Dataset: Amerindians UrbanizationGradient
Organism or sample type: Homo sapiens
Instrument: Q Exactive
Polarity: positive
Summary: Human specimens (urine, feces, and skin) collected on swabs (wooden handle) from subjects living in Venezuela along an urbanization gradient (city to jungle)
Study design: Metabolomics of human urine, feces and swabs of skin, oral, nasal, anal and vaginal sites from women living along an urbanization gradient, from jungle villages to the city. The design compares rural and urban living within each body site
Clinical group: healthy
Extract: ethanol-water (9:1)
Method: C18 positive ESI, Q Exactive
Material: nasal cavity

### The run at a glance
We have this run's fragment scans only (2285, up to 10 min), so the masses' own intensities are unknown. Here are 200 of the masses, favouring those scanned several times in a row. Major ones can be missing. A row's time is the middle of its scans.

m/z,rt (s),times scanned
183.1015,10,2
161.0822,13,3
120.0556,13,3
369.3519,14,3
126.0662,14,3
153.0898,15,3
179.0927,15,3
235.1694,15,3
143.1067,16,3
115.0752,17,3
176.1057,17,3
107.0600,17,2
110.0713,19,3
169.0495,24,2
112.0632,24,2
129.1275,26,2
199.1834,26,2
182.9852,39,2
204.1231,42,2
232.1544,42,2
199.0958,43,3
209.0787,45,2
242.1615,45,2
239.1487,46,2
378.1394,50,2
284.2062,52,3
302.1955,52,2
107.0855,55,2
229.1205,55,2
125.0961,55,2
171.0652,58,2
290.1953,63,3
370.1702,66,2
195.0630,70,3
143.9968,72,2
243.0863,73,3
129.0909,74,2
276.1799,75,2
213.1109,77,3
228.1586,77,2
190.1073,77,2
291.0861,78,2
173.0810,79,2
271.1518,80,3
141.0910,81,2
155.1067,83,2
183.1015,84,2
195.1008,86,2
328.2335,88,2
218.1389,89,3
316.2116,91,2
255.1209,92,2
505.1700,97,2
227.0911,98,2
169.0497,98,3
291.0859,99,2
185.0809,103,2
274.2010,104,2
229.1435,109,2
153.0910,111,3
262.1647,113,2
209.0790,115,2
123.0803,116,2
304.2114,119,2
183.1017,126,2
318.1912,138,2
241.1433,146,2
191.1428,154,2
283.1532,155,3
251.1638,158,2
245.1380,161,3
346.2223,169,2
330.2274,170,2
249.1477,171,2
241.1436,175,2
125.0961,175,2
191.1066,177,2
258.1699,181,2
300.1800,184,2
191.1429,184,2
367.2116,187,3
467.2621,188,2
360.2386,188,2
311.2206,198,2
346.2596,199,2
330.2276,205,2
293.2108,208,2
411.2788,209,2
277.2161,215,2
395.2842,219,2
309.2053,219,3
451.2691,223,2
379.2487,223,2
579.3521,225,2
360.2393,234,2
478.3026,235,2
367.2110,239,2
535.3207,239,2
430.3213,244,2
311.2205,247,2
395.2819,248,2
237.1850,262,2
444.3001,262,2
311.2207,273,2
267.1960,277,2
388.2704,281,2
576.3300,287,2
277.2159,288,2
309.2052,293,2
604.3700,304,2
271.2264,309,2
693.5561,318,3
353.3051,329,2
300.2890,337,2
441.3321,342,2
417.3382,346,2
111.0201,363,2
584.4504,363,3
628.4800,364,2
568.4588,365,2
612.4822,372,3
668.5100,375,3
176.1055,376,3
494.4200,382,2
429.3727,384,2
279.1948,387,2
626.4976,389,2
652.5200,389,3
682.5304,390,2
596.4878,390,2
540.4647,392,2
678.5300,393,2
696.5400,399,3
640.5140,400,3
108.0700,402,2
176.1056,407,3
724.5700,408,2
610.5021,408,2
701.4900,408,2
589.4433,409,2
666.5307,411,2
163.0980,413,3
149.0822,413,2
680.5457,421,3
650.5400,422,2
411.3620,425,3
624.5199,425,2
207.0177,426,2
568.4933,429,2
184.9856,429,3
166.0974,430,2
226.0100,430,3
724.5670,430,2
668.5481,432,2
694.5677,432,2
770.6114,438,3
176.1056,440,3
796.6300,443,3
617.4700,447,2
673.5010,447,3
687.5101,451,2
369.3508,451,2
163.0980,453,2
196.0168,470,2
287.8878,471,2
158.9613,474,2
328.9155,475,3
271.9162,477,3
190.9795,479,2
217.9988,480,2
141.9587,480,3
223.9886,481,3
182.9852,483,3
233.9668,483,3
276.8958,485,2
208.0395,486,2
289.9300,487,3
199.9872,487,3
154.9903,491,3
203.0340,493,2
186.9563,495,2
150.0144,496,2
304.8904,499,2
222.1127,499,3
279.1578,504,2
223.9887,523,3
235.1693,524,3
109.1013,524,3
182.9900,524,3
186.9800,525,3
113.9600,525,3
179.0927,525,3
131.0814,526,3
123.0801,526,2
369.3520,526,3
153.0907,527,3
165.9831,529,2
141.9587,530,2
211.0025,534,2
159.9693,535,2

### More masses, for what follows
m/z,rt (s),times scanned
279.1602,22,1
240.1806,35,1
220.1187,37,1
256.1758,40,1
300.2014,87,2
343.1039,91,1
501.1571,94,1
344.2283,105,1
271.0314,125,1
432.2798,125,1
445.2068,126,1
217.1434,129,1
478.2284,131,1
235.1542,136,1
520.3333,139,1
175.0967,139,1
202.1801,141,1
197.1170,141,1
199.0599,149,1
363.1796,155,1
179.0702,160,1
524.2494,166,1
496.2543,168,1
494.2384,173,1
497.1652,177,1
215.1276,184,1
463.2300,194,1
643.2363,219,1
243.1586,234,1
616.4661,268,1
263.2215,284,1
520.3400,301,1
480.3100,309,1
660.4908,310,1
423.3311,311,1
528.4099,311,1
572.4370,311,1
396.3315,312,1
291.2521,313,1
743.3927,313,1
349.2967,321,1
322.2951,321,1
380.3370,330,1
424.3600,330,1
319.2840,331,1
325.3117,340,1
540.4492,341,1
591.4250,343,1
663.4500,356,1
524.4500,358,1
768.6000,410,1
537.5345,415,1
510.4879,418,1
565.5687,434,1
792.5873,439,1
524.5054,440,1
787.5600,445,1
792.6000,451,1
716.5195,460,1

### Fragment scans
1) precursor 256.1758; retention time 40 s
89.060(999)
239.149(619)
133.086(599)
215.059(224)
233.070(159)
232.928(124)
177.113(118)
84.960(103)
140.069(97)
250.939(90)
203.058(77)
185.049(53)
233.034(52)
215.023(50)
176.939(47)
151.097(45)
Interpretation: [M+NH4]+ of C10H22O6; best candidate, uncertain: pentaethylene glycol, OCCOCCOCCOCCOCCO. A better scan would help confirm this.
Chance of each structure for C10H22O6 [M+NH4]+: pentaethylene glycol, OCCOCCOCCOCCOCCO: 0.59 | something else: 0.41
Peak assignments: 239.149 C10H23O6+ (NH3 lost) | 177.113 C8H17O4+ | 151.097 C6H15O4+ | 89.060 C4H9O2+

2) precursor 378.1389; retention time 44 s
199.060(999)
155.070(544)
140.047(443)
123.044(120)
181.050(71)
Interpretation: Glucosyringic acid, COc1cc(C(=O)O)cc(OC)c1OC1OC(CO)C(O)C(O)C1O or a close isomer (C15H20O10, [M+NH4]+). Class: Tannins.
Chance of each structure for C15H20O10 [M+NH4]+: Glucosyringic acid, COc1cc(C(=O)O)cc(OC)c1OC1OC(CO)C(O)C(O)C1O: 0.40 | Benzoic acid + 1O, 2MeO, O-Hex, COc1cc(C(=O)OC2OC(CO)C(O)C(O)C2O)cc(OC)c1O: 0.12 | something else: 0.48
Peak assignments: 199.060 C9H11O5+ | 181.050 C9H9O4+ | 155.070 C8H11O3+ | 140.047 C7H8O3+• | 123.044 C7H7O2+

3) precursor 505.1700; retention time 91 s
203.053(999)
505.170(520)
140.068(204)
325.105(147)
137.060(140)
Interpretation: Likely Hovetrichoside A, COc1cc(C(CO)C(OC2OC(CO)C(O)C(O)C2O)c2ccc(O)c(OC)c2)ccc1O or a close isomer (C23H30O11, [M+Na]+).
Chance of each structure for C23H30O11 [M+Na]+: Hovetrichoside A, COc1cc(C(CO)C(OC2OC(CO)C(O)C(O)C2O)c2ccc(O)c(OC)c2)ccc1O: 0.29 | something else: 0.71
Peak assignments: 505.170 precursor | 325.105 C17H18NaO5+ | 203.053 C6H12NaO6+ | 137.060 C8H9O2+

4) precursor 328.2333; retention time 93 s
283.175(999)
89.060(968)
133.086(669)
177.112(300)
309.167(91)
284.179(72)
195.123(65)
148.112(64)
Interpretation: [M+NH4]+ of C14H30O7; best candidate, uncertain: CCOCCOCCOCCOCCOCCOCCO. Class: Organooxygen compounds.
Chance of each structure for C14H30O7 [M+NH4]+: CCOCCOCCOCCOCCOCCOCCO: 0.62 | something else: 0.38
Peak assignments: 283.175 C12H27O7+ (C2H7N lost) | 195.123 C8H19O5+ | 177.112 C8H17O4+ | 89.060 C4H9O2+

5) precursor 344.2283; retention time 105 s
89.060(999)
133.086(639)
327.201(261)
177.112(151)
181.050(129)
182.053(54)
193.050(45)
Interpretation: [M+NH4]+ of C14H30O8: heptaethylene glycol, OCCOCCOCCOCCOCCOCCOCCO. Class: Organooxygen compounds.
Chance of each structure for C14H30O8 [M+NH4]+: heptaethylene glycol, OCCOCCOCCOCCOCCOCCOCCO: 0.95 | something else: 0.05
Peak assignments: 327.201 C14H31O8+ (NH3 lost) | 177.112 C8H17O4+ | 89.060 C4H9O2+

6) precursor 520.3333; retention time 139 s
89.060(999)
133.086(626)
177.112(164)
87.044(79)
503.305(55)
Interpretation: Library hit: undecaethylene glycol; C22H46O12; [M+NH4]+; OCCOCCOCCOCCOCCOCCOCCOCCOCCOCCOCCO. Class: Organic oxygen compounds / Organooxygen compounds.
Peak assignments: 503.305 C22H47O12+ (NH3 lost) | 177.112 C8H17O4+ | 89.060 C4H9O2+ | 87.044 C4H7O2+

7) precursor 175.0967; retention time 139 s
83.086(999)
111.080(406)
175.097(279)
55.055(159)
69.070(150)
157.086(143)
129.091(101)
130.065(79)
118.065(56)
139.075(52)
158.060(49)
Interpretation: [M+H]+, C8H14O4, C(CCCCCC(=O)O)C(=O)O, Suberic acid [level 2].
Peak assignments: 175.097 precursor | 157.086 C8H13O3+ (H2O lost) | 139.075 C8H11O2+ (2 H2O lost) | 129.091 C7H13O2+ (CH2O2 lost) | 111.080 C7H11O+ (CH2O2 + H2O lost) | 83.086 C6H11+ (C2H4O4 lost) | 69.070 C5H9+ | 55.055 C4H7+

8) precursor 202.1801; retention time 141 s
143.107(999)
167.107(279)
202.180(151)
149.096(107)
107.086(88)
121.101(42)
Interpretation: Likely Hexanoylcholine, CCCCCC(=O)OCC[N+](C)(C)C (C11H24NO2, [M]+). Class: Organonitrogen compounds.
Chance of each structure for C11H24NO2 [M]+: Hexanoylcholine, CCCCCC(=O)OCC[N+](C)(C)C: 0.72 | something else: 0.28
Peak assignments: 202.180 precursor | 143.107 C8H15O2+ (C3H9N lost) | 107.086 C8H11+

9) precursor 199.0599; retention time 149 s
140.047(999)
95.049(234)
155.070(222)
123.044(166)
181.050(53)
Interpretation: [M+H]+ of Syringic acid (C9H10O5); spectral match. COc1cc(C(=O)O)cc(OC)c1O. Compound class: Benzene and substituted derivatives.
Peak assignments: 181.050 C9H9O4+ (H2O lost) | 155.070 C8H11O3+ (CO2 lost) | 140.047 C7H8O3+• | 123.044 C7H7O2+ (C2H4O3 lost) | 95.049 C6H7O+

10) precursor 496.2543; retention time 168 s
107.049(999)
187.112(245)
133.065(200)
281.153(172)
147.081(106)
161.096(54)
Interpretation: Tentatively OCC1OC(OC(CCc2ccc(O)cc2)CC(O)CCc2ccc(O)cc2)C(O)C(O)C1O or a related isomer (C25H34O9, [M+NH4]+).
Peak assignments: 187.112 C13H15O+ | 161.096 C11H13O+ | 147.081 C10H11O+ | 133.065 C9H9O+ | 107.049 C7H7O+

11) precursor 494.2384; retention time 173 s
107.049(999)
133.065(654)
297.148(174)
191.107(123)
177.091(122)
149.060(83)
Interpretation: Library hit: 1,7-bis(4-hydroxyphenyl)-5-[(2R,3R,4S,5S,6R)-3,4,5-trihydroxy-6-(hydroxymethyl)oxan-2-yl]oxyheptan-3-one; C25H32O9; [M+NH4]+; O=C(CCc1ccc(O)cc1)CC(CCc1ccc(O)cc1)OC1OC(CO)C(O)C(O)C1O. Regioisomers cannot be ruled out by MS2. Compound class: Phenylpropanoids and polyketides / Diarylheptanoids.
Peak assignments: 297.148 C19H21O3+ | 191.107 C12H15O2+ | 177.091 C11H13O2+ | 149.060 C9H9O2+ | 133.065 C9H9O+ | 107.049 C7H7O+

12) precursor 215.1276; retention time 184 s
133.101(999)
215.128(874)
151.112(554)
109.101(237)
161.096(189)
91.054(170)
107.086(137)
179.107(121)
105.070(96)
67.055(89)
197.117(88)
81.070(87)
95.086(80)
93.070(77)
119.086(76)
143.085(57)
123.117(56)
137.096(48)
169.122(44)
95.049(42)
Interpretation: A weak lead: FA 11:2;O2, C11H18O4, [M+H]+.
Peak assignments: 215.128 precursor | 197.117 C11H17O3+ (H2O lost) | 179.107 C11H15O2+ (2 H2O lost) | 169.122 C10H17O2+ (CH2O2 lost) | 161.096 C11H13O+ (3 H2O lost) | 151.112 C10H15O+ (CH2O2 + H2O lost) | 143.085 C11H11+ | 137.096 C9H13O+ (C2H6O3 lost) | 123.117 C9H15+ (C2H4O4 lost) | 119.086 C9H11+ | 109.101 C8H13+ | 107.086 C8H11+ | 105.070 C8H9+ | 95.086 C7H11+ | 95.049 C6H7O+ | 93.070 C7H9+ | 91.054 C7H7+ | 81.070 C6H9+ | 67.055 C5H7+

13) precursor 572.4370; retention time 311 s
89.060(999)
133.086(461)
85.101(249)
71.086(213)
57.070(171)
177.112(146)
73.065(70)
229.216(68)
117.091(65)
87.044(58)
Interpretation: Tentatively CCCCCCCCCCOCCOCCOCCOCCOCCOCCOCCOCCOCCO or a related isomer (C28H58O10, [M+NH4]+). Class: Organooxygen compounds.
Peak assignments: 229.216 C14H29O2+ | 177.112 C8H17O4+ | 117.091 C6H13O2+ | 89.060 C4H9O2+ | 87.044 C4H7O2+ | 85.101 C6H13+ | 73.065 C4H9O+ | 71.086 C5H11+ | 57.070 C4H9+

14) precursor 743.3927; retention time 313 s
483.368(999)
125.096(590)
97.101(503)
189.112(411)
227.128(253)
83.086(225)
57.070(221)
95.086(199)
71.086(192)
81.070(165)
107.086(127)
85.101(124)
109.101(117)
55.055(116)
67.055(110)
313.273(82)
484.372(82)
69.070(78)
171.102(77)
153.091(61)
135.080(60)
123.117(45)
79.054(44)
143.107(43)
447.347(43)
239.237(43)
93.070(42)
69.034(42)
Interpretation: A weak lead: PI 25:1;O2, C34H63O15P, [M+H]+.
Peak assignments: 483.368 C28H51O6+ | 447.347 C28H47O4+ | 313.273 C19H37O3+ | 239.237 C16H31O+ | 227.128 C12H19O4+ | 189.112 C9H17O4+ | 171.102 C9H15O3+ | 153.091 C9H13O2+ | 143.107 C8H15O2+ | 123.117 C9H15+ | 109.101 C8H13+ | 107.086 C8H11+ | 97.101 C7H13+ | 95.086 C7H11+ | 93.070 C7H9+ | 85.101 C6H13+ | 83.086 C6H11+ | 81.070 C6H9+ | 79.054 C6H7+ | 71.086 C5H11+ | 69.070 C5H9+ | 69.034 C4H5O+ | 67.055 C5H7+ | 57.070 C4H9+ | 55.055 C4H7+

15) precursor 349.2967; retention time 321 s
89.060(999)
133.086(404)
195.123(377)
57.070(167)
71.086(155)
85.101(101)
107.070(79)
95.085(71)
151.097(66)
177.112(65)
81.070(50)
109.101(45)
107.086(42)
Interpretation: Tentatively 2-[2-[2-(2-undecoxyethoxy)ethoxy]ethoxy]ethanol, CCCCCCCCCCCOCCOCCOCCOCCO or a related isomer (C19H40O5, [M+H]+).
Peak assignments: 195.123 C8H19O5+ | 151.097 C6H15O4+ | 109.101 C8H13+ | 107.086 C8H11+ | 107.070 C4H11O3+ | 95.085 C7H11+ | 85.101 C6H13+ | 81.070 C6H9+ | 71.086 C5H11+ | 57.070 C4H9+

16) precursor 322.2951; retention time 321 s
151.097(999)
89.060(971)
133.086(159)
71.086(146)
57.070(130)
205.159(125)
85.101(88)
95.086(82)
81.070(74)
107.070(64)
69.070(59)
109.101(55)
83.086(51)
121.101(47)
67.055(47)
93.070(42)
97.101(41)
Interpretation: Tentatively 2-[2-(2-undecoxyethoxy)ethoxy]ethanol, CCCCCCCCCCCOCCOCCOCCO or a related isomer (C17H36O4, [M+NH4]+). Class: Organooxygen compounds.
Peak assignments: 151.097 C6H15O4+ | 109.101 C8H13+ | 107.070 C4H11O3+ | 97.101 C7H13+ | 95.086 C7H11+ | 93.070 C7H9+ | 85.101 C6H13+ | 83.086 C6H11+ | 81.070 C6H9+ | 71.086 C5H11+ | 69.070 C5H9+ | 67.055 C5H7+ | 57.070 C4H9+

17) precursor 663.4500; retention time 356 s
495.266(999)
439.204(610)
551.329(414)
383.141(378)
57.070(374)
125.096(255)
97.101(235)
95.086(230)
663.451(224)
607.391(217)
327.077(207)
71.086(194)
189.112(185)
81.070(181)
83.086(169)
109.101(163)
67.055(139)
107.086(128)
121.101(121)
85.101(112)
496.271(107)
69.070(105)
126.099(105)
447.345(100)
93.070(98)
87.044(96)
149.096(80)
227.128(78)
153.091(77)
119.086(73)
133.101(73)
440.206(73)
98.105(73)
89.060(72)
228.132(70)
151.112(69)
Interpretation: Likely Tris(2,4-di-tert-butylphenyl)phosphate, CC(C)(C)c1ccc(OP(=O)(Oc2ccc(C(C)(C)C)cc2C(C)(C)C)Oc2ccc(C(C)(C)C)cc2C(C)(C)C)c(C(C)(C)C)c1 (C42H63O4P, [M+H]+). Class: Organic phosphoric acids and derivatives. A better scan would help confirm this.
Chance of each structure for C42H63O4P [M+H]+: Tris(2,4-di-tert-butylphenyl)phosphate, CC(C)(C)c1ccc(OP(=O)(Oc2ccc(C(C)(C)C)cc2C(C)(C)C)Oc2ccc(C(C)(C)C)cc2C(C)(C)C)c(C(C)(C)C)c1: 0.77 | something else: 0.23
Peak assignments: 663.451 precursor | 607.391 C38H56O4P+ (C4H8 lost) | 551.329 C34H48O4P+ | 495.266 C30H40O4P+ | 439.204 C26H32O4P+ | 383.141 C22H24O4P+ | 327.077 C18H16O4P+ | 151.112 C10H15O+ | 119.086 C9H11+ | 109.101 C8H13+ | 107.086 C8H11+ | 97.101 C7H13+ | 95.086 C7H11+ | 93.070 C7H9+ | 85.101 C6H13+ | 83.086 C6H11+ | 81.070 C6H9+ | 71.086 C5H11+ | 69.070 C5H9+ | 67.055 C5H7+ | 57.070 C4H9+

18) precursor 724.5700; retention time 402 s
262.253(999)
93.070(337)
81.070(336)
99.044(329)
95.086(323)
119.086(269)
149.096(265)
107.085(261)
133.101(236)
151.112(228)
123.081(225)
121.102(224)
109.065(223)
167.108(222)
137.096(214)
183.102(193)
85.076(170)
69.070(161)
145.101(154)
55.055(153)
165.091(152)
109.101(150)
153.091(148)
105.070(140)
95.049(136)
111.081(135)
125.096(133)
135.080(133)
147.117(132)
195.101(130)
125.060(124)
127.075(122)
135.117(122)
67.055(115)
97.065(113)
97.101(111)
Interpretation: Probably HexCer 36:3;O2, C42H77NO8, as [M+H]+. A better scan would help confirm this.
Peak assignments: 262.253 C18H32N+ | 195.101 C11H15O3+ | 183.102 C10H15O3+ | 167.108 C10H15O2+ | 165.091 C10H13O2+ | 153.091 C9H13O2+ | 151.112 C10H15O+ | 147.117 C11H15+ | 145.101 C11H13+ | 137.096 C9H13O+ | 135.117 C10H15+ | 127.075 C7H11O2+ | 125.060 C7H9O2+ | 119.086 C9H11+ | 111.081 C7H11O+ | 109.101 C8H13+ | 109.065 C7H9O+ | 107.085 C8H11+ | 105.070 C8H9+ | 99.044 C5H7O2+ | 97.101 C7H13+ | 97.065 C6H9O+ | 95.086 C7H11+ | 95.049 C6H7O+ | 93.070 C7H9+ | 81.070 C6H9+ | 69.070 C5H9+ | 67.055 C5H7+ | 55.055 C4H7+

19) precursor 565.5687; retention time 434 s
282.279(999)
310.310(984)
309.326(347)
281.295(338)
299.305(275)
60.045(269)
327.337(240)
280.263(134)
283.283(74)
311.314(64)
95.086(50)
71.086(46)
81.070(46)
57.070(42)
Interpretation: Likely N-[2-(hexadecanoylamino)ethyl]octadecanamide, CCCCCCCCCCCCCCCCCC(=O)NCCNC(=O)CCCCCCCCCCCCCCC or a close isomer (C36H72N2O2, [M+H]+).
Peak assignments: 327.337 C20H43N2O+ | 310.310 C20H40NO+ | 309.326 C20H41N2+ | 299.305 C18H39N2O+ | 282.279 C18H36NO+ | 281.295 C18H37N2+ | 280.263 C18H34NO+ | 95.086 C7H11+ | 81.070 C6H9+ | 71.086 C5H11+ | 60.045 C2H6NO+ | 57.070 C4H9+

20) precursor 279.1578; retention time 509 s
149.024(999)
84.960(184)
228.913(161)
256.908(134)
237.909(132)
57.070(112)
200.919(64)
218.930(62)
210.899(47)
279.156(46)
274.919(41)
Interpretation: Tentatively Dibutyl phthalate, CCCCOC(=O)c1ccccc1C(=O)OCCCC or a related isomer (C16H22O4, [M+H]+). Class: Benzene and substituted derivatives.
Peak assignments: 149.024 C8H5O3+ | 57.070 C4H9+

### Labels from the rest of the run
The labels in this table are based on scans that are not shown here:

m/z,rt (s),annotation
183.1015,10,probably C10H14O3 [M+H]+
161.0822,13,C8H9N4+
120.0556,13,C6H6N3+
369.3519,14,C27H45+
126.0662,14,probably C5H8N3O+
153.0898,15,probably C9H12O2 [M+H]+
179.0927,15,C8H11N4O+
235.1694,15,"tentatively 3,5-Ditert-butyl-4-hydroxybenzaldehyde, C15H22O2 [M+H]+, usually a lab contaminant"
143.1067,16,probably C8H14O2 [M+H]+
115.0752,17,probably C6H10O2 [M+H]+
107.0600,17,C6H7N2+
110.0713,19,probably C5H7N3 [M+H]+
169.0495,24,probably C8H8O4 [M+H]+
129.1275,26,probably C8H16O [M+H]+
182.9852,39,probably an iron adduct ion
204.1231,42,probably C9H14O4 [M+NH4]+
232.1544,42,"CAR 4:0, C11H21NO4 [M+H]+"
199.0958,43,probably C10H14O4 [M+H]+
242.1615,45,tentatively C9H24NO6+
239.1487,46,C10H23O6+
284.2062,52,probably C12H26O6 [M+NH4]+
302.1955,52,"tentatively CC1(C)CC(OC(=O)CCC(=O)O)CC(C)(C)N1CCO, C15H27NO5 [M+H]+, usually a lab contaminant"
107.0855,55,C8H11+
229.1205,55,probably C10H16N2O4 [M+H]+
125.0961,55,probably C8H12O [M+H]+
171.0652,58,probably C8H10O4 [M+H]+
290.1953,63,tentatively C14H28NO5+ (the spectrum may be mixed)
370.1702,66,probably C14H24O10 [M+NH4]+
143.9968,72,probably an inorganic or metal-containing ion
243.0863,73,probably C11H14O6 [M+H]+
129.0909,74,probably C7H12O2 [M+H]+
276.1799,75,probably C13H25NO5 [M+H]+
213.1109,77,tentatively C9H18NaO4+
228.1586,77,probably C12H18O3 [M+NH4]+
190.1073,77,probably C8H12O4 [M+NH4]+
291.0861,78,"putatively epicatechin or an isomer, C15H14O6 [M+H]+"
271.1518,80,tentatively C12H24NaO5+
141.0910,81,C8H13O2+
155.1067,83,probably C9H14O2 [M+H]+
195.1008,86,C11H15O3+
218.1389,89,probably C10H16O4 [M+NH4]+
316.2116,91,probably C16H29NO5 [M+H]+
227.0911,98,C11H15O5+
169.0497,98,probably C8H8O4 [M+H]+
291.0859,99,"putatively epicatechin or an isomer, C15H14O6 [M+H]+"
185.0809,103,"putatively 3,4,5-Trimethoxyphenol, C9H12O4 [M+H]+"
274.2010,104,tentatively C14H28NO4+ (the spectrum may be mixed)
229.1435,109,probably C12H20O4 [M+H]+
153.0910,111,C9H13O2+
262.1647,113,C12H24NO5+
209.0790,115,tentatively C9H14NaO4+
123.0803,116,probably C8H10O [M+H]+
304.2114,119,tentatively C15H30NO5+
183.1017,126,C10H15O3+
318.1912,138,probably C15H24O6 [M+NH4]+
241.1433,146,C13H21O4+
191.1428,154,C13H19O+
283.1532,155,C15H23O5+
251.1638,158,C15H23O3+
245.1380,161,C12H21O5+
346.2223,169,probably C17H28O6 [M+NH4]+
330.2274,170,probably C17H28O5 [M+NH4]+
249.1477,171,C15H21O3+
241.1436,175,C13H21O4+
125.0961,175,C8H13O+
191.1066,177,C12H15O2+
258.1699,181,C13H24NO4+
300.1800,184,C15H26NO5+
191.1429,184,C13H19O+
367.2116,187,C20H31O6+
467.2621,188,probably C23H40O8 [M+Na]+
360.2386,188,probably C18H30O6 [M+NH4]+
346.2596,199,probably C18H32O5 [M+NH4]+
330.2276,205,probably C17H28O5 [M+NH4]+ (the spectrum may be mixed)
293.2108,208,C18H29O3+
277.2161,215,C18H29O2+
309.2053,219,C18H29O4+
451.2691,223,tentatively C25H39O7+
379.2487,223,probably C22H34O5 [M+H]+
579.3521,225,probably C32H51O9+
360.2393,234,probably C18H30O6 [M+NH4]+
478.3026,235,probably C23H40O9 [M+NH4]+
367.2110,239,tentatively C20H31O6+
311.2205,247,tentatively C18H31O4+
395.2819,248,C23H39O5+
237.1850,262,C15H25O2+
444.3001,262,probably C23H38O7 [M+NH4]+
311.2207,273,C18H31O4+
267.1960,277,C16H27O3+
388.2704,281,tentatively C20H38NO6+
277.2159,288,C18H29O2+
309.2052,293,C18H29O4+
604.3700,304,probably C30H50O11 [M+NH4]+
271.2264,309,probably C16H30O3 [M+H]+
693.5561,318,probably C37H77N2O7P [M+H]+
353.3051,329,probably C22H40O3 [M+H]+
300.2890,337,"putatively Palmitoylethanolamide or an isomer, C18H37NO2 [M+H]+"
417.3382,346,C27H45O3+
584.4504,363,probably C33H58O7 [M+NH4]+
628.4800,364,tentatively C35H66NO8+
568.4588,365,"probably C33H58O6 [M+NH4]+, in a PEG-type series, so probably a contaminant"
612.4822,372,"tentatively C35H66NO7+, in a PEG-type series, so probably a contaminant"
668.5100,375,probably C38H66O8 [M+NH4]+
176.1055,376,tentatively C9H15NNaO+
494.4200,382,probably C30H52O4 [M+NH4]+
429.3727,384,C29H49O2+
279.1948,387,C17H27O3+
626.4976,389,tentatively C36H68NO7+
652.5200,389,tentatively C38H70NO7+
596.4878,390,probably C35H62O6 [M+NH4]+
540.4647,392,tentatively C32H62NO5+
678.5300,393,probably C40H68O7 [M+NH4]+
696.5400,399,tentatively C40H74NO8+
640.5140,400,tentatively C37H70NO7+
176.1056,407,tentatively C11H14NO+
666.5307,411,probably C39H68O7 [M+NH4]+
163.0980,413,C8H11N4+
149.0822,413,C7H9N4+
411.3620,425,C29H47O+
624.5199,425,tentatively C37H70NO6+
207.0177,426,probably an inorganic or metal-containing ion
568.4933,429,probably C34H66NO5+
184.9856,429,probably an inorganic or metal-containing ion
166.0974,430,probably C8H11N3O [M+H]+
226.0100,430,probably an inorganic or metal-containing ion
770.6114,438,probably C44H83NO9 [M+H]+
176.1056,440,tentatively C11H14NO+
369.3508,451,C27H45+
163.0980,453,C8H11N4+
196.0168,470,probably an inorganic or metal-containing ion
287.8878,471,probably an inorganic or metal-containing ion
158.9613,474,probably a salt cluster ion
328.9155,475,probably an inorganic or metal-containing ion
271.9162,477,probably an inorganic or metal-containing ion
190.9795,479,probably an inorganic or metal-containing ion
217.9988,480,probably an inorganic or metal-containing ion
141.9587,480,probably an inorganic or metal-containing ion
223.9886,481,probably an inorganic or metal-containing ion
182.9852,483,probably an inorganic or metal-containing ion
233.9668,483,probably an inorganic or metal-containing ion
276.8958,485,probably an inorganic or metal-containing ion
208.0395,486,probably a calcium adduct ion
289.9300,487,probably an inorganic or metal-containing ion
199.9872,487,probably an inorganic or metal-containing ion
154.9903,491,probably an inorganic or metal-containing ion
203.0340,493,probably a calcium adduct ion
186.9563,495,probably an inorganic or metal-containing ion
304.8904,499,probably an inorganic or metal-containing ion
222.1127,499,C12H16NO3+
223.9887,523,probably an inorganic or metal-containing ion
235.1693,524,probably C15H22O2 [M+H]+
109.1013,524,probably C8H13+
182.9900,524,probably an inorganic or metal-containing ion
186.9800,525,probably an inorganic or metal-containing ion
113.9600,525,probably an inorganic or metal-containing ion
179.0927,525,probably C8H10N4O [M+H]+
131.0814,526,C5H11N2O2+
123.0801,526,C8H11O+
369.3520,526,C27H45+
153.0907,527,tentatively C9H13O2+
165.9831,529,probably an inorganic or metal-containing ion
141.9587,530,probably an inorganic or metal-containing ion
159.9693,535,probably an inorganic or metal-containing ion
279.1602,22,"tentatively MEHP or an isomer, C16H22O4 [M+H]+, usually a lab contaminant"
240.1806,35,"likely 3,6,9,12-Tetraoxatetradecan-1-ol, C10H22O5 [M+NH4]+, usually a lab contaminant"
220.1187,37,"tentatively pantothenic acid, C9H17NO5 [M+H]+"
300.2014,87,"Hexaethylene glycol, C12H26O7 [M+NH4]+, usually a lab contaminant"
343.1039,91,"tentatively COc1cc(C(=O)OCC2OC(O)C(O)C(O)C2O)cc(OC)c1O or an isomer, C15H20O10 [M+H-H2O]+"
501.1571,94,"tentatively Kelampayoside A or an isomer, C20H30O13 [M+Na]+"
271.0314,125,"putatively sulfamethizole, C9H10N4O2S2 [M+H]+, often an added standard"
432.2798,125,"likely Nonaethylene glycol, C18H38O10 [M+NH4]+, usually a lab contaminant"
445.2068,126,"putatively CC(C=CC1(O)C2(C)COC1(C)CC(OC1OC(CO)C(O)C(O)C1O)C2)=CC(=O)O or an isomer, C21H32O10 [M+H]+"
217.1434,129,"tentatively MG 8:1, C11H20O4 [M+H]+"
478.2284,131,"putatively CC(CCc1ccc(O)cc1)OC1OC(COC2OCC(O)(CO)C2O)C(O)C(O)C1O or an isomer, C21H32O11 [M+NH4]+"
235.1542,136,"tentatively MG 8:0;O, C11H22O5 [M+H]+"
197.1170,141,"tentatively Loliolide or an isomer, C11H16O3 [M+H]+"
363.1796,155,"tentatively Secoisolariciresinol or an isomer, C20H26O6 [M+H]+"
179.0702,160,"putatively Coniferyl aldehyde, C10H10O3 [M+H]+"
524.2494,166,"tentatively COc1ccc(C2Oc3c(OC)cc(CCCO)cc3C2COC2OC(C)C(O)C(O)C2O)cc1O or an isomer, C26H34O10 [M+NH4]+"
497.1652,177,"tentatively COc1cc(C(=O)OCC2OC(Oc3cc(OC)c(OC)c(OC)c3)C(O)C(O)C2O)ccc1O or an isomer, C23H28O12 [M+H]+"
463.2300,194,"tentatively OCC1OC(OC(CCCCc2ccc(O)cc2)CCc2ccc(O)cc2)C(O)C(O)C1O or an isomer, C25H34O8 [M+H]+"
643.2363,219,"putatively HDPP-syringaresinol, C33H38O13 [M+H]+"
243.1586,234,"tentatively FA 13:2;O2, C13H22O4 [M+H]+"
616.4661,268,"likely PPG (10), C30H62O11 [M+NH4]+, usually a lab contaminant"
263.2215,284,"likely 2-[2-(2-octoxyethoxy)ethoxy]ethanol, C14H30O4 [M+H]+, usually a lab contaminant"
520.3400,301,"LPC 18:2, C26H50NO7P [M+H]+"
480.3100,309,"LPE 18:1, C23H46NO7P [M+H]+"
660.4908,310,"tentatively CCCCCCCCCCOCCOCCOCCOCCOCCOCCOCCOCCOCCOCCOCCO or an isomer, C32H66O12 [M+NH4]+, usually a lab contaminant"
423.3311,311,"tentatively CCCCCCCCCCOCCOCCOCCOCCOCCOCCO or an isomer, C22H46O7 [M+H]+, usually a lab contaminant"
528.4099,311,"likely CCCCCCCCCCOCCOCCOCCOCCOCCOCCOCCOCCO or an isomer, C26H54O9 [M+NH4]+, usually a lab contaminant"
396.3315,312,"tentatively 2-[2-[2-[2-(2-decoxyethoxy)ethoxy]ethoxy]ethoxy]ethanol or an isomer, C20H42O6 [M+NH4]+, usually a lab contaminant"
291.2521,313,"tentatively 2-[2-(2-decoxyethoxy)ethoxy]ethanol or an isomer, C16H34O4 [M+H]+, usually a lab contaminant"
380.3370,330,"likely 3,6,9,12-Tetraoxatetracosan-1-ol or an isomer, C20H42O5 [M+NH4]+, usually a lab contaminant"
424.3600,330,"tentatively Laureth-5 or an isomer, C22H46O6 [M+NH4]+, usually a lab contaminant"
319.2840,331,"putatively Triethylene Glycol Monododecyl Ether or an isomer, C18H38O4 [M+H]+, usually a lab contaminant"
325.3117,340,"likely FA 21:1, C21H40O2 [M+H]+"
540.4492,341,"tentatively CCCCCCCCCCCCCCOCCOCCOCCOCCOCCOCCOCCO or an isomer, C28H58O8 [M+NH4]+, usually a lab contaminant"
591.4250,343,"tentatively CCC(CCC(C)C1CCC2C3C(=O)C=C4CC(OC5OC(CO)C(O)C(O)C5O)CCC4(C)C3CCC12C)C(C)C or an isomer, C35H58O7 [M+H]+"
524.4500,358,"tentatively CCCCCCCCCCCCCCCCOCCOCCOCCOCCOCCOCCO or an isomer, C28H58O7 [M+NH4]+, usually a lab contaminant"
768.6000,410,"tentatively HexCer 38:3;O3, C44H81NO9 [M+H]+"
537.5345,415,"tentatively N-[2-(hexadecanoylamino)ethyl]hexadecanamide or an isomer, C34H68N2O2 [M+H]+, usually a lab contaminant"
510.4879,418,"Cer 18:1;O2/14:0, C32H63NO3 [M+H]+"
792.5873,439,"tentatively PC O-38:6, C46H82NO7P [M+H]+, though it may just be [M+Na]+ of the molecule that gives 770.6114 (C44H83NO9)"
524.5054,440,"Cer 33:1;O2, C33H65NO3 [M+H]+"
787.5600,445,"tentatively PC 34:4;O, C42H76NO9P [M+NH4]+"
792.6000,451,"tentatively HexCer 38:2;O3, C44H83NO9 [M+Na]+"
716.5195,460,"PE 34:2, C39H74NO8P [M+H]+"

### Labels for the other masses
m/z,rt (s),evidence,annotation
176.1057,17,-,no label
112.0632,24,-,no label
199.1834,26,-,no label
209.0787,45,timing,probably [M+Na]+ of the molecule that gives 204.1231 (C9H14O4)
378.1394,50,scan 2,"Glucosyringic acid or an isomer, C15H20O10 [M+NH4]+"
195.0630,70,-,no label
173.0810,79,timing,probably [M+H]+ of the molecule that gives 190.1073 (C8H12O4)
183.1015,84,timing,probably [M+H-H2O]+ of the molecule that gives 218.1389 (C10H16O4)
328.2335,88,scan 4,"tentatively CCOCCOCCOCCOCCOCCOCCO, C14H30O7 [M+NH4]+, usually a lab contaminant"
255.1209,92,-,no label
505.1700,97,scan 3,"likely Hovetrichoside A or an isomer, C23H30O11 [M+Na]+"
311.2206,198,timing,probably [M+H-H2O]+ of the molecule that gives 346.2596 (C18H32O5)
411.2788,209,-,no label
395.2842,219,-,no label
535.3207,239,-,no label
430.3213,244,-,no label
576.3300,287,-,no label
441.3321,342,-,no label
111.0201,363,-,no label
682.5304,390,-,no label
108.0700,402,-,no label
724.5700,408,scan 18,"likely HexCer 36:3;O2, C42H77NO8 [M+H]+"
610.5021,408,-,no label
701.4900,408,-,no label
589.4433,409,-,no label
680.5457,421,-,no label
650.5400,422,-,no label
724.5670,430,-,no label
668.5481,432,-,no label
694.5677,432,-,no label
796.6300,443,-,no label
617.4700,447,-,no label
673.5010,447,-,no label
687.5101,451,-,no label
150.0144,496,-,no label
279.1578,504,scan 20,"tentatively Dibutyl phthalate or an isomer, C16H22O4 [M+H]+, usually a lab contaminant"
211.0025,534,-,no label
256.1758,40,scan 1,"tentatively pentaethylene glycol, C10H22O6 [M+NH4]+, usually a lab contaminant"
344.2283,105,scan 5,"heptaethylene glycol, C14H30O8 [M+NH4]+, usually a lab contaminant"
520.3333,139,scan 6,"putatively undecaethylene glycol, C22H46O12 [M+NH4]+, usually a lab contaminant"
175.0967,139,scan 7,"putatively Suberic acid, C8H14O4 [M+H]+"
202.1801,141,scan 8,"likely Hexanoylcholine, C11H24NO2 [M]+"
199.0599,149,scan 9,"putatively Syringic acid, C9H10O5 [M+H]+"
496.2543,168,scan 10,"tentatively OCC1OC(OC(CCc2ccc(O)cc2)CC(O)CCc2ccc(O)cc2)C(O)C(O)C1O or an isomer, C25H34O9 [M+NH4]+"
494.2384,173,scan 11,"putatively 1,7-bis(4-hydroxyphenyl)-5-[(2R,3R,4S,5S,6R)-3,4,5-trihydroxy-6-(hydroxymethyl)oxan-2-yl]oxyheptan-3-one or an isomer, C25H32O9 [M+NH4]+"
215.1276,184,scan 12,"tentatively FA 11:2;O2, C11H18O4 [M+H]+"
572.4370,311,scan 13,"tentatively CCCCCCCCCCOCCOCCOCCOCCOCCOCCOCCOCCOCCO or an isomer, C28H58O10 [M+NH4]+, usually a lab contaminant"
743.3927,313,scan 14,"tentatively PI 25:1;O2, C34H63O15P [M+H]+"
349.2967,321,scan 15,"tentatively 2-[2-[2-(2-undecoxyethoxy)ethoxy]ethoxy]ethanol or an isomer, C19H40O5 [M+H]+, usually a lab contaminant"
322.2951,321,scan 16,"tentatively 2-[2-(2-undecoxyethoxy)ethoxy]ethanol or an isomer, C17H36O4 [M+NH4]+, usually a lab contaminant"
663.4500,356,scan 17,"likely Tris(2,4-di-tert-butylphenyl)phosphate, C42H63O4P [M+H]+, usually a lab contaminant"
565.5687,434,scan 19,"likely N-[2-(hexadecanoylamino)ethyl]octadecanamide or an isomer, C36H72N2O2 [M+H]+, usually a lab contaminant"

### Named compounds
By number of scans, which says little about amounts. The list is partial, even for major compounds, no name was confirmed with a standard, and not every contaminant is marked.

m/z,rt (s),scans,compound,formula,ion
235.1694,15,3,"tentatively 3,5-Ditert-butyl-4-hydroxybenzaldehyde, usually a lab contaminant",C15H22O2,[M+H]+
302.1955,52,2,"tentatively CC1(C)CC(OC(=O)CCC(=O)O)CC(C)(C)N1CCO, usually a lab contaminant",C15H27NO5,[M+H]+
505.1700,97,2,likely Hovetrichoside A or an isomer,C23H30O11,[M+Na]+
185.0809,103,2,"putatively 3,4,5-Trimethoxyphenol",C9H12O4,[M+H]+
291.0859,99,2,putatively epicatechin or an isomer,C15H14O6,[M+H]+
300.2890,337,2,putatively Palmitoylethanolamide or an isomer,C18H37NO2,[M+H]+
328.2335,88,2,"tentatively CCOCCOCCOCCOCCOCCOCCO, usually a lab contaminant",C14H30O7,[M+NH4]+
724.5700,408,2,likely HexCer 36:3;O2,C42H77NO8,[M+H]+
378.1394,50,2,Glucosyringic acid or an isomer,C15H20O10,[M+NH4]+
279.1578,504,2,"tentatively Dibutyl phthalate or an isomer, usually a lab contaminant",C16H22O4,[M+H]+
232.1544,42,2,CAR 4:0,C11H21NO4,[M+H]+
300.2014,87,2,"Hexaethylene glycol, usually a lab contaminant",C12H26O7,[M+NH4]+
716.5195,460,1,PE 34:2,C39H74NO8P,[M+H]+
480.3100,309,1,LPE 18:1,C23H46NO7P,[M+H]+
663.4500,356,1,"likely Tris(2,4-di-tert-butylphenyl)phosphate, usually a lab contaminant",C42H63O4P,[M+H]+
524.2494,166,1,tentatively COc1ccc(C2Oc3c(OC)cc(CCCO)cc3C2COC2OC(C)C(O)C(O)C2O)cc1O or an isomer,C26H34O10,[M+NH4]+
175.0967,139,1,putatively Suberic acid,C8H14O4,[M+H]+
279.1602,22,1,"tentatively MEHP or an isomer, usually a lab contaminant",C16H22O4,[M+H]+
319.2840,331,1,"putatively Triethylene Glycol Monododecyl Ether or an isomer, usually a lab contaminant",C18H38O4,[M+H]+
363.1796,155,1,tentatively Secoisolariciresinol or an isomer,C20H26O6,[M+H]+
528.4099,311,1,"likely CCCCCCCCCCOCCOCCOCCOCCOCCOCCOCCOCCO or an isomer, usually a lab contaminant",C26H54O9,[M+NH4]+
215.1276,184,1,tentatively FA 11:2;O2,C11H18O4,[M+H]+
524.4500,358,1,"tentatively CCCCCCCCCCCCCCCCOCCOCCOCCOCCOCCOCCO or an isomer, usually a lab contaminant",C28H58O7,[M+NH4]+
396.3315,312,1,"tentatively 2-[2-[2-[2-(2-decoxyethoxy)ethoxy]ethoxy]ethoxy]ethanol or an isomer, usually a lab contaminant",C20H42O6,[M+NH4]+
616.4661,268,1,"likely PPG (10), usually a lab contaminant",C30H62O11,[M+NH4]+
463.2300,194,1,tentatively OCC1OC(OC(CCCCc2ccc(O)cc2)CCc2ccc(O)cc2)C(O)C(O)C1O or an isomer,C25H34O8,[M+H]+
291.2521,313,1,"tentatively 2-[2-(2-decoxyethoxy)ethoxy]ethanol or an isomer, usually a lab contaminant",C16H34O4,[M+H]+
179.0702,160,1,putatively Coniferyl aldehyde,C10H10O3,[M+H]+
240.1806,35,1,"likely 3,6,9,12-Tetraoxatetradecan-1-ol, usually a lab contaminant",C10H22O5,[M+NH4]+
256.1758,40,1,"tentatively pentaethylene glycol, usually a lab contaminant",C10H22O6,[M+NH4]+
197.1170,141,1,tentatively Loliolide or an isomer,C11H16O3,[M+H]+
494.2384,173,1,"putatively 1,7-bis(4-hydroxyphenyl)-5-[(2R,3R,4S,5S,6R)-3,4,5-trihydroxy-6-(hydroxymethyl)oxan-2-yl]oxyheptan-3-one or an isomer",C25H32O9,[M+NH4]+
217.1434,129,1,tentatively MG 8:1,C11H20O4,[M+H]+
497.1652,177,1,tentatively COc1cc(C(=O)OCC2OC(Oc3cc(OC)c(OC)c(OC)c3)C(O)C(O)C2O)ccc1O or an isomer,C23H28O12,[M+H]+
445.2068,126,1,putatively CC(C=CC1(O)C2(C)COC1(C)CC(OC1OC(CO)C(O)C(O)C1O)C2)=CC(=O)O or an isomer,C21H32O10,[M+H]+
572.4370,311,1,"tentatively CCCCCCCCCCOCCOCCOCCOCCOCCOCCOCCOCCOCCO or an isomer, usually a lab contaminant",C28H58O10,[M+NH4]+
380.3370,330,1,"likely 3,6,9,12-Tetraoxatetracosan-1-ol or an isomer, usually a lab contaminant",C20H42O5,[M+NH4]+
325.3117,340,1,likely FA 21:1,C21H40O2,[M+H]+
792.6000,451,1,tentatively HexCer 38:2;O3,C44H83NO9,[M+Na]+
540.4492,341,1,"tentatively CCCCCCCCCCCCCCOCCOCCOCCOCCOCCOCCOCCO or an isomer, usually a lab contaminant",C28H58O8,[M+NH4]+
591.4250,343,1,tentatively CCC(CCC(C)C1CCC2C3C(=O)C=C4CC(OC5OC(CO)C(O)C(O)C5O)CCC4(C)C3CCC12C)C(C)C or an isomer,C35H58O7,[M+H]+
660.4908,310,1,"tentatively CCCCCCCCCCOCCOCCOCCOCCOCCOCCOCCOCCOCCOCCOCCO or an isomer, usually a lab contaminant",C32H66O12,[M+NH4]+
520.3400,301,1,LPC 18:2,C26H50NO7P,[M+H]+
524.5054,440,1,Cer 33:1;O2,C33H65NO3,[M+H]+
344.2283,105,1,"heptaethylene glycol, usually a lab contaminant",C14H30O8,[M+NH4]+
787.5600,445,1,tentatively PC 34:4;O,C42H76NO9P,[M+NH4]+
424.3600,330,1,"tentatively Laureth-5 or an isomer, usually a lab contaminant",C22H46O6,[M+NH4]+
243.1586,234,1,tentatively FA 13:2;O2,C13H22O4,[M+H]+
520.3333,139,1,"putatively undecaethylene glycol, usually a lab contaminant",C22H46O12,[M+NH4]+
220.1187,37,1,tentatively pantothenic acid,C9H17NO5,[M+H]+
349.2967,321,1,"tentatively 2-[2-[2-(2-undecoxyethoxy)ethoxy]ethoxy]ethanol or an isomer, usually a lab contaminant",C19H40O5,[M+H]+
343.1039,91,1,tentatively COc1cc(C(=O)OCC2OC(O)C(O)C(O)C2O)cc(OC)c1O or an isomer,C15H20O10,[M+H-H2O]+
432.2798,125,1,"likely Nonaethylene glycol, usually a lab contaminant",C18H38O10,[M+NH4]+
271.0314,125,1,"putatively sulfamethizole, often an added standard",C9H10N4O2S2,[M+H]+
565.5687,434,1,"likely N-[2-(hexadecanoylamino)ethyl]octadecanamide or an isomer, usually a lab contaminant",C36H72N2O2,[M+H]+
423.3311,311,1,"tentatively CCCCCCCCCCOCCOCCOCCOCCOCCOCCO or an isomer, usually a lab contaminant",C22H46O7,[M+H]+
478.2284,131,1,putatively CC(CCc1ccc(O)cc1)OC1OC(COC2OCC(O)(CO)C2O)C(O)C(O)C1O or an isomer,C21H32O11,[M+NH4]+
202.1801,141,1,likely Hexanoylcholine,C11H24NO2,[M]+
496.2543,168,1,tentatively OCC1OC(OC(CCc2ccc(O)cc2)CC(O)CCc2ccc(O)cc2)C(O)C(O)C1O or an isomer,C25H34O9,[M+NH4]+
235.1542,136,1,tentatively MG 8:0;O,C11H22O5,[M+H]+
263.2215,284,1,"likely 2-[2-(2-octoxyethoxy)ethoxy]ethanol, usually a lab contaminant",C14H30O4,[M+H]+
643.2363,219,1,putatively HDPP-syringaresinol,C33H38O13,[M+H]+
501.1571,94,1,tentatively Kelampayoside A or an isomer,C20H30O13,[M+Na]+
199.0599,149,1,putatively Syringic acid,C9H10O5,[M+H]+
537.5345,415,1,"tentatively N-[2-(hexadecanoylamino)ethyl]hexadecanamide or an isomer, usually a lab contaminant",C34H68N2O2,[M+H]+
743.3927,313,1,tentatively PI 25:1;O2,C34H63O15P,[M+H]+
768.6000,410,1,tentatively HexCer 38:3;O3,C44H81NO9,[M+H]+
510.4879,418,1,Cer 18:1;O2/14:0,C32H63NO3,[M+H]+
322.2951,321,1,"tentatively 2-[2-(2-undecoxyethoxy)ethoxy]ethanol or an isomer, usually a lab contaminant",C17H36O4,[M+NH4]+